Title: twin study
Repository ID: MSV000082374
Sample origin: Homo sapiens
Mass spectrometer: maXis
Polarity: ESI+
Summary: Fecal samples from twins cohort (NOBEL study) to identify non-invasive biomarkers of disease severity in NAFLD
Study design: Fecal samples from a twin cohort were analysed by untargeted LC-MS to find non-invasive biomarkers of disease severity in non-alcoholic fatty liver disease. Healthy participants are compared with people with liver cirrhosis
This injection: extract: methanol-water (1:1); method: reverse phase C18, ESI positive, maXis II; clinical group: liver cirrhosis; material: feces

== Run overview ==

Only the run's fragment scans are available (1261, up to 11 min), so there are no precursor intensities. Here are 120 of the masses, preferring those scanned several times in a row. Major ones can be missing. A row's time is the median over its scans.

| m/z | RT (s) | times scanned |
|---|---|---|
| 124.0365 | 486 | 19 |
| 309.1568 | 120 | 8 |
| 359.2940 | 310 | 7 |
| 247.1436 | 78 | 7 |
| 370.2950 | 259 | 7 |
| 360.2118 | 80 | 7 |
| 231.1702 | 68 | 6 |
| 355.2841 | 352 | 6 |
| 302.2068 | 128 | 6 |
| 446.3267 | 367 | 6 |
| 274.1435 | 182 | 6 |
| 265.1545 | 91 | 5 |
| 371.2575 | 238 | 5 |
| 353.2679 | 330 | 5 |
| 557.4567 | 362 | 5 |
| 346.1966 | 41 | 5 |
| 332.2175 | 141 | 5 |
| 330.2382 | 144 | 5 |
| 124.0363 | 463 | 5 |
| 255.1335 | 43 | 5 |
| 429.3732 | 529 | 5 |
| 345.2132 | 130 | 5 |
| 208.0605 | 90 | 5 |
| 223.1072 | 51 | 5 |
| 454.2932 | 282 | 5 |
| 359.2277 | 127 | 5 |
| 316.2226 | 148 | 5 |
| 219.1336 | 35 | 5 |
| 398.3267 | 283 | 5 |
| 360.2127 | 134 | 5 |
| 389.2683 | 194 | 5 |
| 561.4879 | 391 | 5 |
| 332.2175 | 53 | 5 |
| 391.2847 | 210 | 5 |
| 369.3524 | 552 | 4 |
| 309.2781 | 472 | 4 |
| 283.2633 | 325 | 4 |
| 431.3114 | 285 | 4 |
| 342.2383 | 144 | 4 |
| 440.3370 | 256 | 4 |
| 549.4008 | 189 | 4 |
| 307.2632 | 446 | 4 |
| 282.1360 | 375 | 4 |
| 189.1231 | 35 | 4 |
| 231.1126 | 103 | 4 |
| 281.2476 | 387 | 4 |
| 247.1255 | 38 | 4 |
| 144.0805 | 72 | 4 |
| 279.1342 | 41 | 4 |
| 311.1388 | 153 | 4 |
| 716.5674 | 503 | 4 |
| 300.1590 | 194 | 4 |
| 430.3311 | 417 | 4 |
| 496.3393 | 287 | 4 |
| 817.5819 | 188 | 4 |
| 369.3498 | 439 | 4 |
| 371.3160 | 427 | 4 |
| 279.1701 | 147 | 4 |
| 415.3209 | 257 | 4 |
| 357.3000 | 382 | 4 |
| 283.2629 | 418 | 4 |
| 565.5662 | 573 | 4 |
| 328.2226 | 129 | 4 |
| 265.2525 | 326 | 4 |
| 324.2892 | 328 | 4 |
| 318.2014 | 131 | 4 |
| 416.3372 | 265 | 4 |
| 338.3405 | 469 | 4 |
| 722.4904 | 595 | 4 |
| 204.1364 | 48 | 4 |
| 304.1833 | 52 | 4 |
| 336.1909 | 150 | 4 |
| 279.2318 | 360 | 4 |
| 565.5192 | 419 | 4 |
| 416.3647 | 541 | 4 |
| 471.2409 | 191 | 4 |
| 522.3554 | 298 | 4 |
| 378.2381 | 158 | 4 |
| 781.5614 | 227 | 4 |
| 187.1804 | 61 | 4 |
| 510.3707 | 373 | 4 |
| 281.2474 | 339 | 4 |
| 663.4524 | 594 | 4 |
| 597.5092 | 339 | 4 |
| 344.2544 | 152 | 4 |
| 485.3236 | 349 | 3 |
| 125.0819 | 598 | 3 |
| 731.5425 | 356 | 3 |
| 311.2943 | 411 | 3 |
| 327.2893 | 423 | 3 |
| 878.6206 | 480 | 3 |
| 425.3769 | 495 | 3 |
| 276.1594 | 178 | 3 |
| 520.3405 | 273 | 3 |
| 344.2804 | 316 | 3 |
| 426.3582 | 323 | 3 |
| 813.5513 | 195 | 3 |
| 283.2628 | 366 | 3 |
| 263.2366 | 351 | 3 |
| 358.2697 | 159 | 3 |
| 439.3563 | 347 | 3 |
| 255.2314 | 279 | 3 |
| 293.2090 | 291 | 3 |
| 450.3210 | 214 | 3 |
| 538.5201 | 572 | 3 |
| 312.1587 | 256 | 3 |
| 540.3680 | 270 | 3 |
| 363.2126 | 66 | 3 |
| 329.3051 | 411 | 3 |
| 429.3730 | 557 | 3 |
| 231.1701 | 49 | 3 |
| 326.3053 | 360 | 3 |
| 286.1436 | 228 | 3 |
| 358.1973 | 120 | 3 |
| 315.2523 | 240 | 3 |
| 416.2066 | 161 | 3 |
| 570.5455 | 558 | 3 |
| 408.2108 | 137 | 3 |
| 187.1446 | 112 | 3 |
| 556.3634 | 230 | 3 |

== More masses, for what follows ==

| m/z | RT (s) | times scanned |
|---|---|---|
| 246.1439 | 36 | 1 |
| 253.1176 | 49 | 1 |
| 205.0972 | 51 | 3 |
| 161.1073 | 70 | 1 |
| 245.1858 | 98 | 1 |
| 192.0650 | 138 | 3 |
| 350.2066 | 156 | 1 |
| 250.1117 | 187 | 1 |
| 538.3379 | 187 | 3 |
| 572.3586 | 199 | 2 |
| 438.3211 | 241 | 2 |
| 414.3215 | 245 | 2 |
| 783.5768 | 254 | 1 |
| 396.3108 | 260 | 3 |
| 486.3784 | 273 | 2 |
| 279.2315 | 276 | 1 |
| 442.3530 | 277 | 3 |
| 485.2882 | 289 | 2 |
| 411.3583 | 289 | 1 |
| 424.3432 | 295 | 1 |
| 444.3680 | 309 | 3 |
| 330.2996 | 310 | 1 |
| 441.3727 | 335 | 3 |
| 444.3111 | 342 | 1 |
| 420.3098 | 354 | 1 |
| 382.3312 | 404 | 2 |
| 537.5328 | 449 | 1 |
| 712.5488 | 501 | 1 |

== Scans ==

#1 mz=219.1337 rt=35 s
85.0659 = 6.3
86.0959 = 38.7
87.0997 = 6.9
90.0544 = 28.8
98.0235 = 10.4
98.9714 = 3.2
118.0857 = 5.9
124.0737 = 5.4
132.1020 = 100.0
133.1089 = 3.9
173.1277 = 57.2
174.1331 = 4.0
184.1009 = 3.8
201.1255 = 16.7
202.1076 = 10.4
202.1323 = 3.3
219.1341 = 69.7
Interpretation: Level 3: C9H18N2O4 | [M+H]+ | Serylleucine or isomer | CC(C)CC(NC(=O)C(N)CO)C(=O)O. (Carboxylic acids and derivatives).
Annotated peaks:
  219.1341 C9H19N2O4+ (precursor)
  173.1277 C8H17N2O2+ loss of CH2O2
  132.1020 C6H14NO2+ loss of C3H5NO2
  86.0959 C5H12N+

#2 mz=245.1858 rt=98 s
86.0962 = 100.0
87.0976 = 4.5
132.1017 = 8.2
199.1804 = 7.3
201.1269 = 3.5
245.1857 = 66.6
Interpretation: Neutral formula C12H24N2O3 ([M+H]+); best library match Leucylleucine, SMILES CC(C)CC(N)C(=O)NC(CC(C)C)C(=O)O. Alternative with the same formula: H-Leu-Ile-OH (CCC(C)C(NC(=O)C(N)CC(C)C)C(=O)O). Class: Carboxylic acids and derivatives.
Annotated peaks:
  245.1857 C12H25N2O3+ (precursor)
  199.1804 C11H23N2O+ loss of CH2O2
  132.1017 C6H14NO2+
  86.0962 C5H12N+

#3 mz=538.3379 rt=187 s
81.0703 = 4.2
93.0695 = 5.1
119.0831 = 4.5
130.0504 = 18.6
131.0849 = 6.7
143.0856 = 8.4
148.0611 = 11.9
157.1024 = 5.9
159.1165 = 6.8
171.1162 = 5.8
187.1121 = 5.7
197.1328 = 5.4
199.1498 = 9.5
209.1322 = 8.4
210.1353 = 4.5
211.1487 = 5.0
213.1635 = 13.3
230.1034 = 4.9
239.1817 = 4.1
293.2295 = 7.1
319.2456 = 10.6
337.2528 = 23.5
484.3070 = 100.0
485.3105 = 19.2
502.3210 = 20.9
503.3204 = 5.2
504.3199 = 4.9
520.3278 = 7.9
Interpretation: Formula C29H47NO8, ion [M+H]+. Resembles Glu-CA (CC(CCC(=O)NC(CCC(=O)O)C(=O)O)C1CCC2C3C(O)CC4CC(O)CCC4(C)C3CC(O)C12C) but not peak for peak; possibly an isomer.
Annotated peaks:
  520.3278 C29H46NO7+ loss of H2O
  484.3070 C29H42NO5+ loss of 3 H2O
  319.2456 C17H35O5+
  213.1635 C16H21+
  209.1322 C16H17+
  197.1328 C15H17+
  171.1162 C13H15+
  159.1165 C12H15+
  131.0849 C10H11+
  130.0504 C5H8NO3+
  81.0703 C6H9+

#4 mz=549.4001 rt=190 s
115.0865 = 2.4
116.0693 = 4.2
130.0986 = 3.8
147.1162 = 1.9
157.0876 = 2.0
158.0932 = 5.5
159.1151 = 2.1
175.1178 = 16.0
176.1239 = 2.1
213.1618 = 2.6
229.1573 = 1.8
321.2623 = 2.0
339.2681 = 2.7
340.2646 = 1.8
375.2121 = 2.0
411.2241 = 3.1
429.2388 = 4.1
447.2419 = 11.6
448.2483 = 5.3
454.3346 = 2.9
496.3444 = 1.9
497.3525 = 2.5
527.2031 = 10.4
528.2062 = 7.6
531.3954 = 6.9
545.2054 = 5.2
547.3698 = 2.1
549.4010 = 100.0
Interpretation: Likely Arg-UDCA, CC(CCC(=O)NC(CCCNC(=N)N)C(=O)O)C1CCC2C3C(O)CC4CC(O)CCC4(C)C3CCC12C or a close isomer (C30H52N4O5, [M+H]+).

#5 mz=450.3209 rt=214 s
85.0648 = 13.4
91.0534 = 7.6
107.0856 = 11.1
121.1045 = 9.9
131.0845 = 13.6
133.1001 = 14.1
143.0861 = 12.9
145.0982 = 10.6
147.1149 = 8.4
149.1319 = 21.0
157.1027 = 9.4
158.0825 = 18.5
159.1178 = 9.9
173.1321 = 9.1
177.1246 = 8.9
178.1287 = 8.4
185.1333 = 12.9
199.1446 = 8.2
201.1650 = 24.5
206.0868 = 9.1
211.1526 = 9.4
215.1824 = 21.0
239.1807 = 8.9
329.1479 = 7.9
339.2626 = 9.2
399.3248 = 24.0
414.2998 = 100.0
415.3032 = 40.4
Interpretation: Likely glycodeoxycholic acid, CC(CCC(=O)NCC(=O)O)C1CCC2C3CCC4CC(O)CCC4(C)C3CC(O)C12C or a close isomer (C26H43NO5, [M+H]+).
Ranked candidates for C26H43NO5 [M+H]+:
  glycodeoxycholic acid, CC(CCC(=O)NCC(=O)O)C1CCC2C3CCC4CC(O)CCC4(C)C3CC(O)C12C (0.38)
  something else (0.62)
Annotated peaks:
  414.2998 C26H40NO3+ loss of 2 H2O
  173.1321 C13H17+
  149.1319 C11H17+
  143.0861 C11H11+
  133.1001 C10H13+
  131.0845 C10H11+
  107.0856 C8H11+
  91.0534 C7H7+
  85.0648 C5H9O+

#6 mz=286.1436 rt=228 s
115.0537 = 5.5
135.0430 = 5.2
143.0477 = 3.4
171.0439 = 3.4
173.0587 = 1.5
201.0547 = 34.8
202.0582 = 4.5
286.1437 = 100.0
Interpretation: Neutral formula C17H19NO3 ([M+H]+); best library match Piperine, SMILES O=C(C=CC=Cc1ccc2c(c1)OCO2)N1CCCCC1. Stereochemistry is not determined.
Annotated peaks:
  286.1437 C17H20NO3+ (precursor)
  201.0547 C12H9O3+ from *C(=O)C=CC=Cc1ccc2c(c1)OCO2
  173.0587 C11H9O2+ from *C=CC=Cc1ccc2c(c1)OCO2
  171.0439 C11H7O2+
  135.0430 C8H7O2+
  115.0537 C9H7+

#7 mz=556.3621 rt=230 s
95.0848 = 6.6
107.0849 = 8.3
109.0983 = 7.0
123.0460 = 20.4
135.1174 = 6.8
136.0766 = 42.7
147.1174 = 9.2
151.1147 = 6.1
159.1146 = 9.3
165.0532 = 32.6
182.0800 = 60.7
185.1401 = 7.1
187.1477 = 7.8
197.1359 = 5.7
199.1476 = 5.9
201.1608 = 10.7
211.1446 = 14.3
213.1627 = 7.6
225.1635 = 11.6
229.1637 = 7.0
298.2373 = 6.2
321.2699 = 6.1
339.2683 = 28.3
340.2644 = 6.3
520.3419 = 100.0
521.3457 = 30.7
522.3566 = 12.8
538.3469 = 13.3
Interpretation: Tyr-DCA, CC(CCC(=O)NC(Cc1ccc(O)cc1)C(=O)O)C1CCC2C3CCC4CC(O)CCC4(C)C3CC(O)C12C or a close isomer (C33H49NO6, [M+H]+). Class: Steroids and steroid derivatives.
Ranked candidates for C33H49NO6 [M+H]+:
  Tyr-DCA, CC(CCC(=O)NC(Cc1ccc(O)cc1)C(=O)O)C1CCC2C3CCC4CC(O)CCC4(C)C3CC(O)C12C (0.41)
  Tyr-CDCA, CC(CCC(=O)NC(Cc1ccc(O)cc1)C(=O)O)C1CCC2C3C(O)CC4CC(O)CCC4(C)C3CCC12C (0.08)
  something else (0.51)
Annotated peaks:
  520.3419 C33H46NO4+ loss of 2 H2O
  339.2683 C24H35O+
  298.2373 C17H32NO3+
  225.1635 C17H21+
  213.1627 C16H21+
  199.1476 C15H19+
  187.1477 C14H19+
  182.0800 C9H12NO3+
  165.0532 C9H9O3+
  135.1174 C10H15+
  107.0849 C8H11+
  95.0848 C7H11+

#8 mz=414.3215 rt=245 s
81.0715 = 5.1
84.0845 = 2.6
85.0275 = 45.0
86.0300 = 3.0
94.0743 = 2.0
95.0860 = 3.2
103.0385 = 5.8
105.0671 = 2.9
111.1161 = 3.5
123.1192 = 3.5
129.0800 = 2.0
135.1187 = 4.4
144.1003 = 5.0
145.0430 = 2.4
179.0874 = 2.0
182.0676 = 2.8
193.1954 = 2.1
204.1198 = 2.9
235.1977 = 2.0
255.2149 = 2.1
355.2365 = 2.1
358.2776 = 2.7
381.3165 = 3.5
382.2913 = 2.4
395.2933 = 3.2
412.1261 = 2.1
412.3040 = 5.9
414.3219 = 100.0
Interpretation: Fragments are those of a acylcarnitine. Mass fits CAR 16:1;O, C23H43NO5, as [M+H]+. The places of the oxygens and of any double bond are not determined.
Annotated peaks:
  414.3219 C23H44NO5+ (precursor)
  193.1954 C14H25+
  111.1161 C8H15+
  103.0385 C4H7O3+
  95.0860 C7H11+
  85.0275 C4H5O2+

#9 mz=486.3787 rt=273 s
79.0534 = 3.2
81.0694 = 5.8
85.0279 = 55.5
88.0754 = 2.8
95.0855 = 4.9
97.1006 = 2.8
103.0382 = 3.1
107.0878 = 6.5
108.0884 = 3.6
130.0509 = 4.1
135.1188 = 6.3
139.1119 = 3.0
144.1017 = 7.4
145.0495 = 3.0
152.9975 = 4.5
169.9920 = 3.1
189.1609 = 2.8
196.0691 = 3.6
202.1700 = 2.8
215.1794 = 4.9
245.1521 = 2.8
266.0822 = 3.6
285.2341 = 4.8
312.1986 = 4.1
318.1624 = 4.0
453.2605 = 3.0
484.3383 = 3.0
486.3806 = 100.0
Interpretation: acylcarnitine; CAR 20:1;O2; C27H51NO6; [M+H]+. The places of the oxygens and of any double bond are not determined.
Annotated peaks:
  486.3806 C27H52NO6+ (precursor)
  245.1521 C16H21O2+
  215.1794 C16H23+
  145.0495 C6H9O4+
  144.1017 C7H14NO2+
  139.1119 C9H15O+
  103.0382 C4H7O3+
  97.1006 C7H13+
  95.0855 C7H11+
  88.0754 C4H10NO+
  85.0279 C4H5O2+
  81.0694 C6H9+
  79.0534 C6H7+

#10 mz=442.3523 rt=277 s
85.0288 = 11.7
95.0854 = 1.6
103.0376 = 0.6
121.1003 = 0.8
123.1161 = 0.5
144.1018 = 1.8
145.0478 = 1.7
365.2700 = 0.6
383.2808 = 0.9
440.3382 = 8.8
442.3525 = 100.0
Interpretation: Level 3: CAR 18:1;O | C25H47NO5 | [M+H]+. Only the carbons, unsaturation and extra oxygens of the chain are known.
Annotated peaks:
  442.3525 C25H48NO5+ (precursor)
  144.1018 C7H14NO2+
  123.1161 C9H15+
  121.1003 C9H13+
  95.0854 C7H11+
  85.0288 C4H5O2+

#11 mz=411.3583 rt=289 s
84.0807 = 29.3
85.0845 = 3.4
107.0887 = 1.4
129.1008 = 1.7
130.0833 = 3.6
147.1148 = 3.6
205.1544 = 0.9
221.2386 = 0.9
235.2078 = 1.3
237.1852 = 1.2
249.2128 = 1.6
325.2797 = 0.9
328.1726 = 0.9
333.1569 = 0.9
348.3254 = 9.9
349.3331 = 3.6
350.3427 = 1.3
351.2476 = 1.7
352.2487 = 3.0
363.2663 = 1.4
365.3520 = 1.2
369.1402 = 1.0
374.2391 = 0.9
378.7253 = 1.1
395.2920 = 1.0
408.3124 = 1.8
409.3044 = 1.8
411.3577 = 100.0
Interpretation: Tentatively the lipid FA 18:1 amide of lysine (C24H46N2O3, [M+H]+).
Annotated peaks:
  411.3577 C24H47N2O3+ (precursor)
  348.3254 C23H42NO+ loss of CH5NO2
  237.1852 C15H25O2+
  84.0807 C5H10N+

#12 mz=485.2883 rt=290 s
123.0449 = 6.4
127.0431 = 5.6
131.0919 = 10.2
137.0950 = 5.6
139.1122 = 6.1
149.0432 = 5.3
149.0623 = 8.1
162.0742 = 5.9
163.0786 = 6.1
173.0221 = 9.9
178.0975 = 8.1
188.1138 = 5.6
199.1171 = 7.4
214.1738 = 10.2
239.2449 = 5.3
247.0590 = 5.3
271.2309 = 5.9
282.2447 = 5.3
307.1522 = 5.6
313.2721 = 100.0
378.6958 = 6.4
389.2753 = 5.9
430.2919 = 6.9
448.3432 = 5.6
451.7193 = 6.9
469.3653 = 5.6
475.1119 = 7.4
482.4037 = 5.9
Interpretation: Likely the lipid LPG 16:0 (C22H45O9P, [M+H]+).
Annotated peaks:
  313.2721 C19H37O3+
  149.0432 C5H9O5+
  139.1122 C9H15O+
  137.0950 C9H13O+

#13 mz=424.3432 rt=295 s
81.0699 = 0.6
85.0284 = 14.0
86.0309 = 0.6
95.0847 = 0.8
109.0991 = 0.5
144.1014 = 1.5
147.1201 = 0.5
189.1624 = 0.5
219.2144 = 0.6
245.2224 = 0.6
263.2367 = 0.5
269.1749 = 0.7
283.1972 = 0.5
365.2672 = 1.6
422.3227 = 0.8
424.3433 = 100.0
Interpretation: acylcarnitine; CAR 18:2; C25H45NO4; [M+H]+. The chain is known only by its carbons and double bonds.
Annotated peaks:
  424.3433 C25H46NO4+ (precursor)
  365.2672 C22H37O4+ loss of C3H9N
  269.1749 C15H25O4+
  144.1014 C7H14NO2+
  95.0847 C7H11+
  85.0284 C4H5O2+
  81.0699 C6H9+

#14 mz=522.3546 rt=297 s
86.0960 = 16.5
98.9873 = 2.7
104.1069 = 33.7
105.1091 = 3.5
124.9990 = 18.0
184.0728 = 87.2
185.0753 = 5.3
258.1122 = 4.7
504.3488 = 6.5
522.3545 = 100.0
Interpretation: Lipid: LPC 18:1 (C26H52NO7P, [M+H]+). Double-bond position and branching are not determined.
Annotated peaks:
  522.3545 C26H53NO7P+ (precursor)
  184.0728 C5H15NO4P+
  124.9990 C2H6O4P+
  104.1069 C5H14NO+
  86.0960 C5H12N+

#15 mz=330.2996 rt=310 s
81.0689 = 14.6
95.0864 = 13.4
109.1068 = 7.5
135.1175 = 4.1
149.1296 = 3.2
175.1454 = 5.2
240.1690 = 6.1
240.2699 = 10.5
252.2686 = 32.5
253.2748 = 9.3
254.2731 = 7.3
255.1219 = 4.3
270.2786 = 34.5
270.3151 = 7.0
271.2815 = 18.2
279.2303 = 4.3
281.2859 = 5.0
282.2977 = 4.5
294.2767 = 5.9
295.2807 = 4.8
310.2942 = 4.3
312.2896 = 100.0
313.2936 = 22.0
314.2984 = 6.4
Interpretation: Tentatively the lipid Cer 19:0;O2 (C19H39NO3, [M+H]+).
Annotated peaks:
  312.2896 C19H38NO2+ loss of H2O
  294.2767 C19H36NO+ loss of 2 H2O
  270.2786 C17H36NO+ loss of C2H4O2
  252.2686 C17H34N+ loss of C2H6O3
  81.0689 C6H9+

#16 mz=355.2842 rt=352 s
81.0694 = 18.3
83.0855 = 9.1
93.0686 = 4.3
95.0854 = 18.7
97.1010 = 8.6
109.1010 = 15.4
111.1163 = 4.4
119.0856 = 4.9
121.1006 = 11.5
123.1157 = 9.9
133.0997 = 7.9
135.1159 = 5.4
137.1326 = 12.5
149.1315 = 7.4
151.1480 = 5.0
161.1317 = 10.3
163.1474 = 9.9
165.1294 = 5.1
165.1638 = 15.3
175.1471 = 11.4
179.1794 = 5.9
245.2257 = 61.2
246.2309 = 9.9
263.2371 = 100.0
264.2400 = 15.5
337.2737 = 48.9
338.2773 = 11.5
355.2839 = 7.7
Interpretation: Lipid MG 18:2 (C21H38O4, [M+H]+), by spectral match.
Annotated peaks:
  355.2839 C21H39O4+ (precursor)
  337.2737 C21H37O3+ loss of H2O
  263.2371 C18H31O+ loss of C3H8O3
  245.2257 C18H29+
  179.1794 C13H23+
  175.1471 C13H19+
  165.1638 C12H21+
  163.1474 C12H19+
  161.1317 C12H17+
  151.1480 C11H19+
  149.1315 C11H17+
  137.1326 C10H17+
  135.1159 C10H15+
  123.1157 C9H15+
  121.1006 C9H13+
  119.0856 C9H11+
  111.1163 C8H15+
  109.1010 C8H13+
  97.1010 C7H13+
  95.0854 C7H11+
  83.0855 C6H11+
  81.0694 C6H9+

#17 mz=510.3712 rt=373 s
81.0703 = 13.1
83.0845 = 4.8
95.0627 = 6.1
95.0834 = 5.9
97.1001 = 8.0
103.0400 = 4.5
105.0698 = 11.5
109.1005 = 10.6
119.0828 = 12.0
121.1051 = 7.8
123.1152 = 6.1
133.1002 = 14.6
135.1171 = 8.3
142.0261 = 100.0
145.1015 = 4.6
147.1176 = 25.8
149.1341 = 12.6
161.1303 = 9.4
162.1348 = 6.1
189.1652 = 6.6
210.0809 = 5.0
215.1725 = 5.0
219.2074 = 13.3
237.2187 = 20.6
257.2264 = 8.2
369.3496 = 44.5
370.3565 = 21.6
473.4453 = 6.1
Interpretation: [M+H]+ of C29H52NO4P; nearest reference CC(C)CCCC(C)C1CCC2C3CC=C4CC(OP(=O)(O)OCCN)CCC4(C)C3CCC12C, or a close isomer.
Annotated peaks:
  369.3496 C27H45+
  257.2264 C19H29+
  145.1015 C11H13+
  142.0261 C2H9NO4P+
  135.1171 C10H15+
  133.1002 C10H13+
  109.1005 C8H13+
  105.0698 C8H9+
  97.1001 C7H13+
  83.0845 C6H11+
  81.0703 C6H9+

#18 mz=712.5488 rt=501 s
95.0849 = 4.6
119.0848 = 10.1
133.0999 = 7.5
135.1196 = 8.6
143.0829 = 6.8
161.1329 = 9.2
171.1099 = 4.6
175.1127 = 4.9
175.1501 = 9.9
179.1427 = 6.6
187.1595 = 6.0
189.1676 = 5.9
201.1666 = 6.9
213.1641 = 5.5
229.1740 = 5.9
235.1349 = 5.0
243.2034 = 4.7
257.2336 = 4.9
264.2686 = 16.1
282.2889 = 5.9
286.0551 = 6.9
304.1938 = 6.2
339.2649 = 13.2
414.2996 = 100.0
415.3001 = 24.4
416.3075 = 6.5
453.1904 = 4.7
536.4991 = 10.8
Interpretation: Tentatively CCCCCC=CCC=CCCCCCCCC(=O)OC1CCC2(C)C(CCC3C2CC(O)C2(C)C(C(C)CCC(=O)NCC(=O)O)CCC32)C1 or a related isomer (C44H73NO6, [M+H]+). Class: Steroids and steroid derivatives. A better scan would help confirm this.
Ranked candidates for C44H73NO6 [M+H]+:
  CCCCCC=CCC=CCCCCCCCC(=O)OC1CCC2(C)C(CCC3C2CC(O)C2(C)C(C(C)CCC(=O)NCC(=O)O)CCC32)C1 (0.35)
  CCCCCC=CCC=CCCCCCCCC(=O)OC1CCC2(C)C(C1)CC(O)C1C2CCC2(C)C(C(C)CCC(=O)NCC(=O)O)CCC12 (in silico) (0.03)
  something else (0.62)
Annotated peaks:
  536.4991 C34H66NO3+
  414.2996 C26H40NO3+
  264.2686 C18H34N+
  213.1641 C16H21+
  179.1427 C12H19O+
  161.1329 C12H17+
  133.0999 C10H13+
  119.0848 C9H11+
  95.0849 C7H11+

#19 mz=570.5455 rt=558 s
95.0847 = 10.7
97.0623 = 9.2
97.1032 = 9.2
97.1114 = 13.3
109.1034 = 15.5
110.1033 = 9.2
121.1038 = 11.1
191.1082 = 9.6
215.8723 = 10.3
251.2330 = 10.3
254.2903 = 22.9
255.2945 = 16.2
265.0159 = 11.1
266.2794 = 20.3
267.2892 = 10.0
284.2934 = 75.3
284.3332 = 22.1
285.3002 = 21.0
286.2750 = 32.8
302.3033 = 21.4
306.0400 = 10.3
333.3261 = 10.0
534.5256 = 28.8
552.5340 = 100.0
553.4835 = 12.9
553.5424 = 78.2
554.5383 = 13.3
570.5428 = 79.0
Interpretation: [M+H]+ of Cer 35:0;O3, C35H71NO4.
Annotated peaks:
  570.5428 C35H72NO4+ (precursor)
  552.5340 C35H70NO3+ loss of H2O
  534.5256 C35H68NO2+ loss of 2 H2O
  302.3033 C18H40NO2+
  284.2934 C18H38NO+
  95.0847 C7H11+

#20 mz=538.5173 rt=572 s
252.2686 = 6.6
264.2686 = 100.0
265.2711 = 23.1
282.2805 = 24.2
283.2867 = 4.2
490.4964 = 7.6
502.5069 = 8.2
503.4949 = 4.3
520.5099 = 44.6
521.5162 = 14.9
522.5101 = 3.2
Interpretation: Fragments are those of a ceramide. Mass fits Cer 18:1;O2/16:0, C34H67NO3, as [M+H]+. Double-bond positions are not determined.
Annotated peaks:
  520.5099 C34H66NO2+ loss of H2O
  490.4964 C33H64NO+ loss of CH4O2
  264.2686 C18H34N+
  252.2686 C17H34N+

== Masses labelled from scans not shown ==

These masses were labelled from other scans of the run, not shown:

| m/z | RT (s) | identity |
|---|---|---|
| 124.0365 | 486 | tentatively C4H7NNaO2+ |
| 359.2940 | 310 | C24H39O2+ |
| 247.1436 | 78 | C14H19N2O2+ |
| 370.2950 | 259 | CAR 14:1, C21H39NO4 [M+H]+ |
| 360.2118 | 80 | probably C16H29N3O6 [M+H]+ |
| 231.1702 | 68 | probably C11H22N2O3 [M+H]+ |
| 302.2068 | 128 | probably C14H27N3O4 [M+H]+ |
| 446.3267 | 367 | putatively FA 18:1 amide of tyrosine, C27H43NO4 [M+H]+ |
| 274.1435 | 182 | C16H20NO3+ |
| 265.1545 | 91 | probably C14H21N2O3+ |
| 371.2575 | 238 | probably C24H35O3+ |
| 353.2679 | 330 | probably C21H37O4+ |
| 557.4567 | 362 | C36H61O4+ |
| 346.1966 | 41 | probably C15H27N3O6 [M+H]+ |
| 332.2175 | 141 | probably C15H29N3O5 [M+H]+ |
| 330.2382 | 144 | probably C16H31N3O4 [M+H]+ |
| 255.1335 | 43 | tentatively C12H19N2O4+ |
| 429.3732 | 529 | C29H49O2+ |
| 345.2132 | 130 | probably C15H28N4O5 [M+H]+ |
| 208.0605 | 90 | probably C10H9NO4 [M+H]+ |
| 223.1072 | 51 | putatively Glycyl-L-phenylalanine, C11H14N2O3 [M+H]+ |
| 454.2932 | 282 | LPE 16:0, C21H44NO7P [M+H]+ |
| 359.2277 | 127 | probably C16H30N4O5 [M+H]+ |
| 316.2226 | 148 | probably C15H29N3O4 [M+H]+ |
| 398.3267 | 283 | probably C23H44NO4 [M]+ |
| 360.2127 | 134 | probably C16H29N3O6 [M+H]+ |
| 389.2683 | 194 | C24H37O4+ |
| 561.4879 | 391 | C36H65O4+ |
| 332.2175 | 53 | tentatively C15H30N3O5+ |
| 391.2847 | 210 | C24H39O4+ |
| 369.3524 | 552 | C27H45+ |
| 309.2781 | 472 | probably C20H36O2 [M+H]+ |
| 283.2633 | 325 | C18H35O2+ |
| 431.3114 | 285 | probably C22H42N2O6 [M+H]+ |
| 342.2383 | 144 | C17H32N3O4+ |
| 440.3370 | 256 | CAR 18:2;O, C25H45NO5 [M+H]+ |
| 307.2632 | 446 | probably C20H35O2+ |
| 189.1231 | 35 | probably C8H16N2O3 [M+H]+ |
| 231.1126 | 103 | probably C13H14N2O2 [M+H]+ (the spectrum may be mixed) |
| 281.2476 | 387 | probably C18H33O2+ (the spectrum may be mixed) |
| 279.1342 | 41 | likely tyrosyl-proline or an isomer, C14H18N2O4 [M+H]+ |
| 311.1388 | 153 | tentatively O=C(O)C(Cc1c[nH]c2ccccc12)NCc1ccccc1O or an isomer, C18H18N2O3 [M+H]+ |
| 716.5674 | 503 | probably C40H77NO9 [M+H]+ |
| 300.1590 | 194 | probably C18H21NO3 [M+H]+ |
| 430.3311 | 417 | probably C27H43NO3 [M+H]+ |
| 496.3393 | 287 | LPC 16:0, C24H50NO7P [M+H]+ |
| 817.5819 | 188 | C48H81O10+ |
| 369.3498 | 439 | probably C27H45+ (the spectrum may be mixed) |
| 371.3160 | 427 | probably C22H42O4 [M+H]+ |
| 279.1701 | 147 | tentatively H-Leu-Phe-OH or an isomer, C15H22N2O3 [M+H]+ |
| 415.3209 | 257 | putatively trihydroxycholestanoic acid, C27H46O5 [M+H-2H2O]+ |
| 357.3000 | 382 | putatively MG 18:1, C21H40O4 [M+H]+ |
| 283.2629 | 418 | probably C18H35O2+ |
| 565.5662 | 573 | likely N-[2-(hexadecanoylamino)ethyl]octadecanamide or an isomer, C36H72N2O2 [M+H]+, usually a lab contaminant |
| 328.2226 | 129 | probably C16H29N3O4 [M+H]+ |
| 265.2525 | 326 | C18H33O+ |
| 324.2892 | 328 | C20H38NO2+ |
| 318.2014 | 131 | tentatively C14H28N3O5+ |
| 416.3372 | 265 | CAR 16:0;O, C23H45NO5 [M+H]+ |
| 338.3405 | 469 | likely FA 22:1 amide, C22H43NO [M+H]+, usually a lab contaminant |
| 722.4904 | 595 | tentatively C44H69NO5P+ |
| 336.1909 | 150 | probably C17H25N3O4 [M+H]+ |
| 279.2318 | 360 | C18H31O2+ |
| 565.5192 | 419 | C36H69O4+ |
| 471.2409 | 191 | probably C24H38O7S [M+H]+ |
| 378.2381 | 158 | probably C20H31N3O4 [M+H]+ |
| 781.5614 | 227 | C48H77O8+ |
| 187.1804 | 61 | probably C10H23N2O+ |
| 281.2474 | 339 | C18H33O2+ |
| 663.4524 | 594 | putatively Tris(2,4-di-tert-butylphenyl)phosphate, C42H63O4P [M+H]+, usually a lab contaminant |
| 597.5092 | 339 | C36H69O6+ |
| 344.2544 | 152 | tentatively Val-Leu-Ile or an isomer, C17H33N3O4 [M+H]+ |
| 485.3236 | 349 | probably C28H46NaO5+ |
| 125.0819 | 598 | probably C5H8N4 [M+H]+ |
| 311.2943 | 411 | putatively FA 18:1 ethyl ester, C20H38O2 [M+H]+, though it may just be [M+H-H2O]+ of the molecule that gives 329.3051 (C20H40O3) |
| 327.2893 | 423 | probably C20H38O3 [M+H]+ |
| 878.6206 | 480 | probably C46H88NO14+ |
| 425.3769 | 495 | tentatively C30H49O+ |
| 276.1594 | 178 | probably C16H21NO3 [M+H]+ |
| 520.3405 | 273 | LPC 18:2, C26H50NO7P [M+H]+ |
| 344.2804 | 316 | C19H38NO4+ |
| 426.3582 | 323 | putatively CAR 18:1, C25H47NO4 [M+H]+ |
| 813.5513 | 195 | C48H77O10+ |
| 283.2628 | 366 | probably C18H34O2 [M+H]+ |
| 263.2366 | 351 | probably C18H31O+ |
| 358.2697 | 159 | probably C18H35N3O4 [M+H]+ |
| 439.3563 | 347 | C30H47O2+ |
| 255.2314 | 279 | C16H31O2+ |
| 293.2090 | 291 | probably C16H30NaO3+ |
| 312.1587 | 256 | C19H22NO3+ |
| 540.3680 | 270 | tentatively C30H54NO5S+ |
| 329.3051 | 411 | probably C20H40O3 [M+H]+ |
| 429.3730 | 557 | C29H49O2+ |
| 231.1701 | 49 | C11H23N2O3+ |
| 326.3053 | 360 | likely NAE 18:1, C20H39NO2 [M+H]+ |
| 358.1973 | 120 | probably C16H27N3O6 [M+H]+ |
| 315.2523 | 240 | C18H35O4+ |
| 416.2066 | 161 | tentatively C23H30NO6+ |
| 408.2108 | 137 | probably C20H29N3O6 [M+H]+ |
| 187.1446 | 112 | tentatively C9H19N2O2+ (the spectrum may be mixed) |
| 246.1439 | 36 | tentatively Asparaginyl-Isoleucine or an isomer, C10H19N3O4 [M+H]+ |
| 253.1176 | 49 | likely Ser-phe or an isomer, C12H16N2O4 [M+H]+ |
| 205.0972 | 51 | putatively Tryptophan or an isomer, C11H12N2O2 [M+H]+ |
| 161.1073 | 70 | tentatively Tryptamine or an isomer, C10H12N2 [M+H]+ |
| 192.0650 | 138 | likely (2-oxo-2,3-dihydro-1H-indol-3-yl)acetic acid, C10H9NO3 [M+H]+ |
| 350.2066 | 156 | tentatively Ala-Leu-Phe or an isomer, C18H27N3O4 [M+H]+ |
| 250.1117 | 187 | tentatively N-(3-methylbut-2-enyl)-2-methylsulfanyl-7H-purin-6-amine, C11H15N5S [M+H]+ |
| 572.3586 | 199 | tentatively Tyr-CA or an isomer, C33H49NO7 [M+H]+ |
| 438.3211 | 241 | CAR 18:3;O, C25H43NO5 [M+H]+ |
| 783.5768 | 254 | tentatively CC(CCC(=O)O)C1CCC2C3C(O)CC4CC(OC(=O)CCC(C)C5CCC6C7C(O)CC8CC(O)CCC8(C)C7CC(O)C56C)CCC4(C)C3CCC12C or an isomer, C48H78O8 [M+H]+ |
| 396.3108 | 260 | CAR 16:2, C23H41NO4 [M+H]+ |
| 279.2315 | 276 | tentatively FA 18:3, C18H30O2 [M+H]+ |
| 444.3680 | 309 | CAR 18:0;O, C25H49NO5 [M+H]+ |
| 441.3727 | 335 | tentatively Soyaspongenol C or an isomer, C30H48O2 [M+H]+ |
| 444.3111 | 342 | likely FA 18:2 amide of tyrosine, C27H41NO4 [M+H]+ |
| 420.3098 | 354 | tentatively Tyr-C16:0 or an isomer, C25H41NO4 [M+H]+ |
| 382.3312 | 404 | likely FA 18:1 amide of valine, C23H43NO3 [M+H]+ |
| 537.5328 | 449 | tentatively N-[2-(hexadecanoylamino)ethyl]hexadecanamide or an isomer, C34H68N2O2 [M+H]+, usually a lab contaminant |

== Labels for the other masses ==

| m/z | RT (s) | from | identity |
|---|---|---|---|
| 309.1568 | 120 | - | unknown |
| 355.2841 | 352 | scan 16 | putatively MG 18:2, C21H38O4 [M+H]+ |
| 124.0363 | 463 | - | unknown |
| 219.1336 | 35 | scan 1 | tentatively Serylleucine or an isomer, C9H18N2O4 [M+H]+ |
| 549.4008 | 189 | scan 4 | likely Arg-UDCA or an isomer, C30H52N4O5 [M+H]+ |
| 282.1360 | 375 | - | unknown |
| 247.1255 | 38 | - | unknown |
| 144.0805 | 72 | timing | probably [M+H-NH3]+ of the molecule that gives 161.1073 (tentatively Tryptamine or an isomer) |
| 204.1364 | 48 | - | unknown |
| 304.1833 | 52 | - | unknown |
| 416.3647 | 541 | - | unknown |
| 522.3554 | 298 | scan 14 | LPC 18:1, C26H52NO7P [M+H]+ |
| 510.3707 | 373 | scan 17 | tentatively CC(C)CCCC(C)C1CCC2C3CC=C4CC(OP(=O)(O)OCCN)CCC4(C)C3CCC12C or an isomer, C29H52NO4P [M+H]+ |
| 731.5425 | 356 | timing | probably [2M+Na]+ of the molecule that gives 355.2841 (putatively MG 18:2) |
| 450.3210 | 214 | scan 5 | likely glycodeoxycholic acid or an isomer, C26H43NO5 [M+H]+ |
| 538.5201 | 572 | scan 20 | Cer 18:1;O2/16:0, C34H67NO3 [M+H]+ |
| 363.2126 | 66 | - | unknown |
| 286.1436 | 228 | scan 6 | putatively Piperine, C17H19NO3 [M+H]+ |
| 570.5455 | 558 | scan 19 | Cer 35:0;O3, C35H71NO4 [M+H]+ |
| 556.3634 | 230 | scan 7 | Tyr-DCA or an isomer, C33H49NO6 [M+H]+ |
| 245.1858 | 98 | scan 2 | putatively Leucylleucine or an isomer, C12H24N2O3 [M+H]+ |
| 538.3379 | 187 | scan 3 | tentatively Glu-CA or an isomer, C29H47NO8 [M+H]+ |
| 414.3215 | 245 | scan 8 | CAR 16:1;O, C23H43NO5 [M+H]+ |
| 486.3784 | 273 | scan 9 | CAR 20:1;O2, C27H51NO6 [M+H]+ |
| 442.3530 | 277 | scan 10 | CAR 18:1;O, C25H47NO5 [M+H]+ |
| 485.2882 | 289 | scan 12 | likely LPG 16:0, C22H45O9P [M+H]+ |
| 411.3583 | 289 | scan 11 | tentatively FA 18:1 amide of lysine, C24H46N2O3 [M+H]+ |
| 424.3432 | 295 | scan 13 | CAR 18:2, C25H45NO4 [M+H]+ |
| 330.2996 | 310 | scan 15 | tentatively Cer 19:0;O2, C19H39NO3 [M+H]+ |
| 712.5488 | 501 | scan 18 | tentatively CCCCCC=CCC=CCCCCCCCC(=O)OC1CCC2(C)C(CCC3C2CC(O)C2(C)C(C(C)CCC(=O)NCC(=O)O)CCC32)C1 or an isomer, C44H73NO6 [M+H]+ |

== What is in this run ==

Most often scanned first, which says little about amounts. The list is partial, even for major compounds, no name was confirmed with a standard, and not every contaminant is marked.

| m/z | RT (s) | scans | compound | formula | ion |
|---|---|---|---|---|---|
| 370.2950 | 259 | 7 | CAR 14:1 | C21H39NO4 | [M+H]+ |
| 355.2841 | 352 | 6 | putatively MG 18:2 | C21H38O4 | [M+H]+ |
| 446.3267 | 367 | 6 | putatively FA 18:1 amide of tyrosine | C27H43NO4 | [M+H]+ |
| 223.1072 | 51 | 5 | putatively Glycyl-L-phenylalanine | C11H14N2O3 | [M+H]+ |
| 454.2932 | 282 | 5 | LPE 16:0 | C21H44NO7P | [M+H]+ |
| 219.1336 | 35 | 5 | tentatively Serylleucine or an isomer | C9H18N2O4 | [M+H]+ |
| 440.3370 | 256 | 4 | CAR 18:2;O | C25H45NO5 | [M+H]+ |
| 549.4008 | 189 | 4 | likely Arg-UDCA or an isomer | C30H52N4O5 | [M+H]+ |
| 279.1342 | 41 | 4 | likely tyrosyl-proline or an isomer | C14H18N2O4 | [M+H]+ |
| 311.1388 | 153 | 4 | tentatively O=C(O)C(Cc1c[nH]c2ccccc12)NCc1ccccc1O or an isomer | C18H18N2O3 | [M+H]+ |
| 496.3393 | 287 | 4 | LPC 16:0 | C24H50NO7P | [M+H]+ |
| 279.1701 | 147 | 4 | tentatively H-Leu-Phe-OH or an isomer | C15H22N2O3 | [M+H]+ |
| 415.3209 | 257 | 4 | putatively trihydroxycholestanoic acid | C27H46O5 | [M+H-2H2O]+ |
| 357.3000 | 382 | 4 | putatively MG 18:1 | C21H40O4 | [M+H]+ |
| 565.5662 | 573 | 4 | likely N-[2-(hexadecanoylamino)ethyl]octadecanamide or an isomer, usually a lab contaminant | C36H72N2O2 | [M+H]+ |
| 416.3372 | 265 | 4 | CAR 16:0;O | C23H45NO5 | [M+H]+ |
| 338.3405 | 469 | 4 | likely FA 22:1 amide, usually a lab contaminant | C22H43NO | [M+H]+ |
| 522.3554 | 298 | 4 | LPC 18:1 | C26H52NO7P | [M+H]+ |
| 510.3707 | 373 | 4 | tentatively CC(C)CCCC(C)C1CCC2C3CC=C4CC(OP(=O)(O)OCCN)CCC4(C)C3CCC12C or an isomer | C29H52NO4P | [M+H]+ |
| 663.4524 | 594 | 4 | putatively Tris(2,4-di-tert-butylphenyl)phosphate, usually a lab contaminant | C42H63O4P | [M+H]+ |
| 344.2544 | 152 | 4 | tentatively Val-Leu-Ile or an isomer | C17H33N3O4 | [M+H]+ |
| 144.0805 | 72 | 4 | tentatively Tryptamine or an isomer | C10H12N2 | probably [M+H-NH3]+ |
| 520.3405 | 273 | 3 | LPC 18:2 | C26H50NO7P | [M+H]+ |
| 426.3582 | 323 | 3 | putatively CAR 18:1 | C25H47NO4 | [M+H]+ |
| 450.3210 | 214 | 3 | likely glycodeoxycholic acid or an isomer | C26H43NO5 | [M+H]+ |
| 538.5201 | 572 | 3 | Cer 18:1;O2/16:0 | C34H67NO3 | [M+H]+ |
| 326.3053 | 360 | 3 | likely NAE 18:1 | C20H39NO2 | [M+H]+ |
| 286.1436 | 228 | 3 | putatively Piperine | C17H19NO3 | [M+H]+ |
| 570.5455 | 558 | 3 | Cer 35:0;O3 | C35H71NO4 | [M+H]+ |
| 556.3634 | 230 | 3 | Tyr-DCA or an isomer | C33H49NO6 | [M+H]+ |
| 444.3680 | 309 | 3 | CAR 18:0;O | C25H49NO5 | [M+H]+ |
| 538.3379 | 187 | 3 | tentatively Glu-CA or an isomer | C29H47NO8 | [M+H]+ |
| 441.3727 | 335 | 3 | tentatively Soyaspongenol C or an isomer | C30H48O2 | [M+H]+ |
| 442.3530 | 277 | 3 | CAR 18:1;O | C25H47NO5 | [M+H]+ |
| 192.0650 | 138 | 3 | likely (2-oxo-2,3-dihydro-1H-indol-3-yl)acetic acid | C10H9NO3 | [M+H]+ |
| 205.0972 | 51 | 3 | putatively Tryptophan or an isomer | C11H12N2O2 | [M+H]+ |
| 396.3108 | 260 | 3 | CAR 16:2 | C23H41NO4 | [M+H]+ |
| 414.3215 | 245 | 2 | CAR 16:1;O | C23H43NO5 | [M+H]+ |
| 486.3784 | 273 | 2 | CAR 20:1;O2 | C27H51NO6 | [M+H]+ |
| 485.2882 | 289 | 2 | likely LPG 16:0 | C22H45O9P | [M+H]+ |
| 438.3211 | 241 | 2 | CAR 18:3;O | C25H43NO5 | [M+H]+ |
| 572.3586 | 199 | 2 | tentatively Tyr-CA or an isomer | C33H49NO7 | [M+H]+ |
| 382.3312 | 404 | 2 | likely FA 18:1 amide of valine | C23H43NO3 | [M+H]+ |
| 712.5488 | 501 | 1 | tentatively CCCCCC=CCC=CCCCCCCCC(=O)OC1CCC2(C)C(CCC3C2CC(O)C2(C)C(C(C)CCC(=O)NCC(=O)O)CCC32)C1 or an isomer | C44H73NO6 | [M+H]+ |
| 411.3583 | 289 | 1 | tentatively FA 18:1 amide of lysine | C24H46N2O3 | [M+H]+ |
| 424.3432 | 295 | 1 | CAR 18:2 | C25H45NO4 | [M+H]+ |
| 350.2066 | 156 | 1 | tentatively Ala-Leu-Phe or an isomer | C18H27N3O4 | [M+H]+ |
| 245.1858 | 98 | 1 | putatively Leucylleucine or an isomer | C12H24N2O3 | [M+H]+ |
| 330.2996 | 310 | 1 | tentatively Cer 19:0;O2 | C19H39NO3 | [M+H]+ |
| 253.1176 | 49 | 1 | likely Ser-phe or an isomer | C12H16N2O4 | [M+H]+ |
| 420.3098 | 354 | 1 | tentatively Tyr-C16:0 or an isomer | C25H41NO4 | [M+H]+ |
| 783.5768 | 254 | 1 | tentatively CC(CCC(=O)O)C1CCC2C3C(O)CC4CC(OC(=O)CCC(C)C5CCC6C7C(O)CC8CC(O)CCC8(C)C7CC(O)C56C)CCC4(C)C3CCC12C or an isomer | C48H78O8 | [M+H]+ |
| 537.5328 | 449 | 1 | tentatively N-[2-(hexadecanoylamino)ethyl]hexadecanamide or an isomer, usually a lab contaminant | C34H68N2O2 | [M+H]+ |
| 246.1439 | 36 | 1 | tentatively Asparaginyl-Isoleucine or an isomer | C10H19N3O4 | [M+H]+ |
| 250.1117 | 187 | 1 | tentatively N-(3-methylbut-2-enyl)-2-methylsulfanyl-7H-purin-6-amine | C11H15N5S | [M+H]+ |
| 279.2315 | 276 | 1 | tentatively FA 18:3 | C18H30O2 | [M+H]+ |
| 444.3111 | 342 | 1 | likely FA 18:2 amide of tyrosine | C27H41NO4 | [M+H]+ |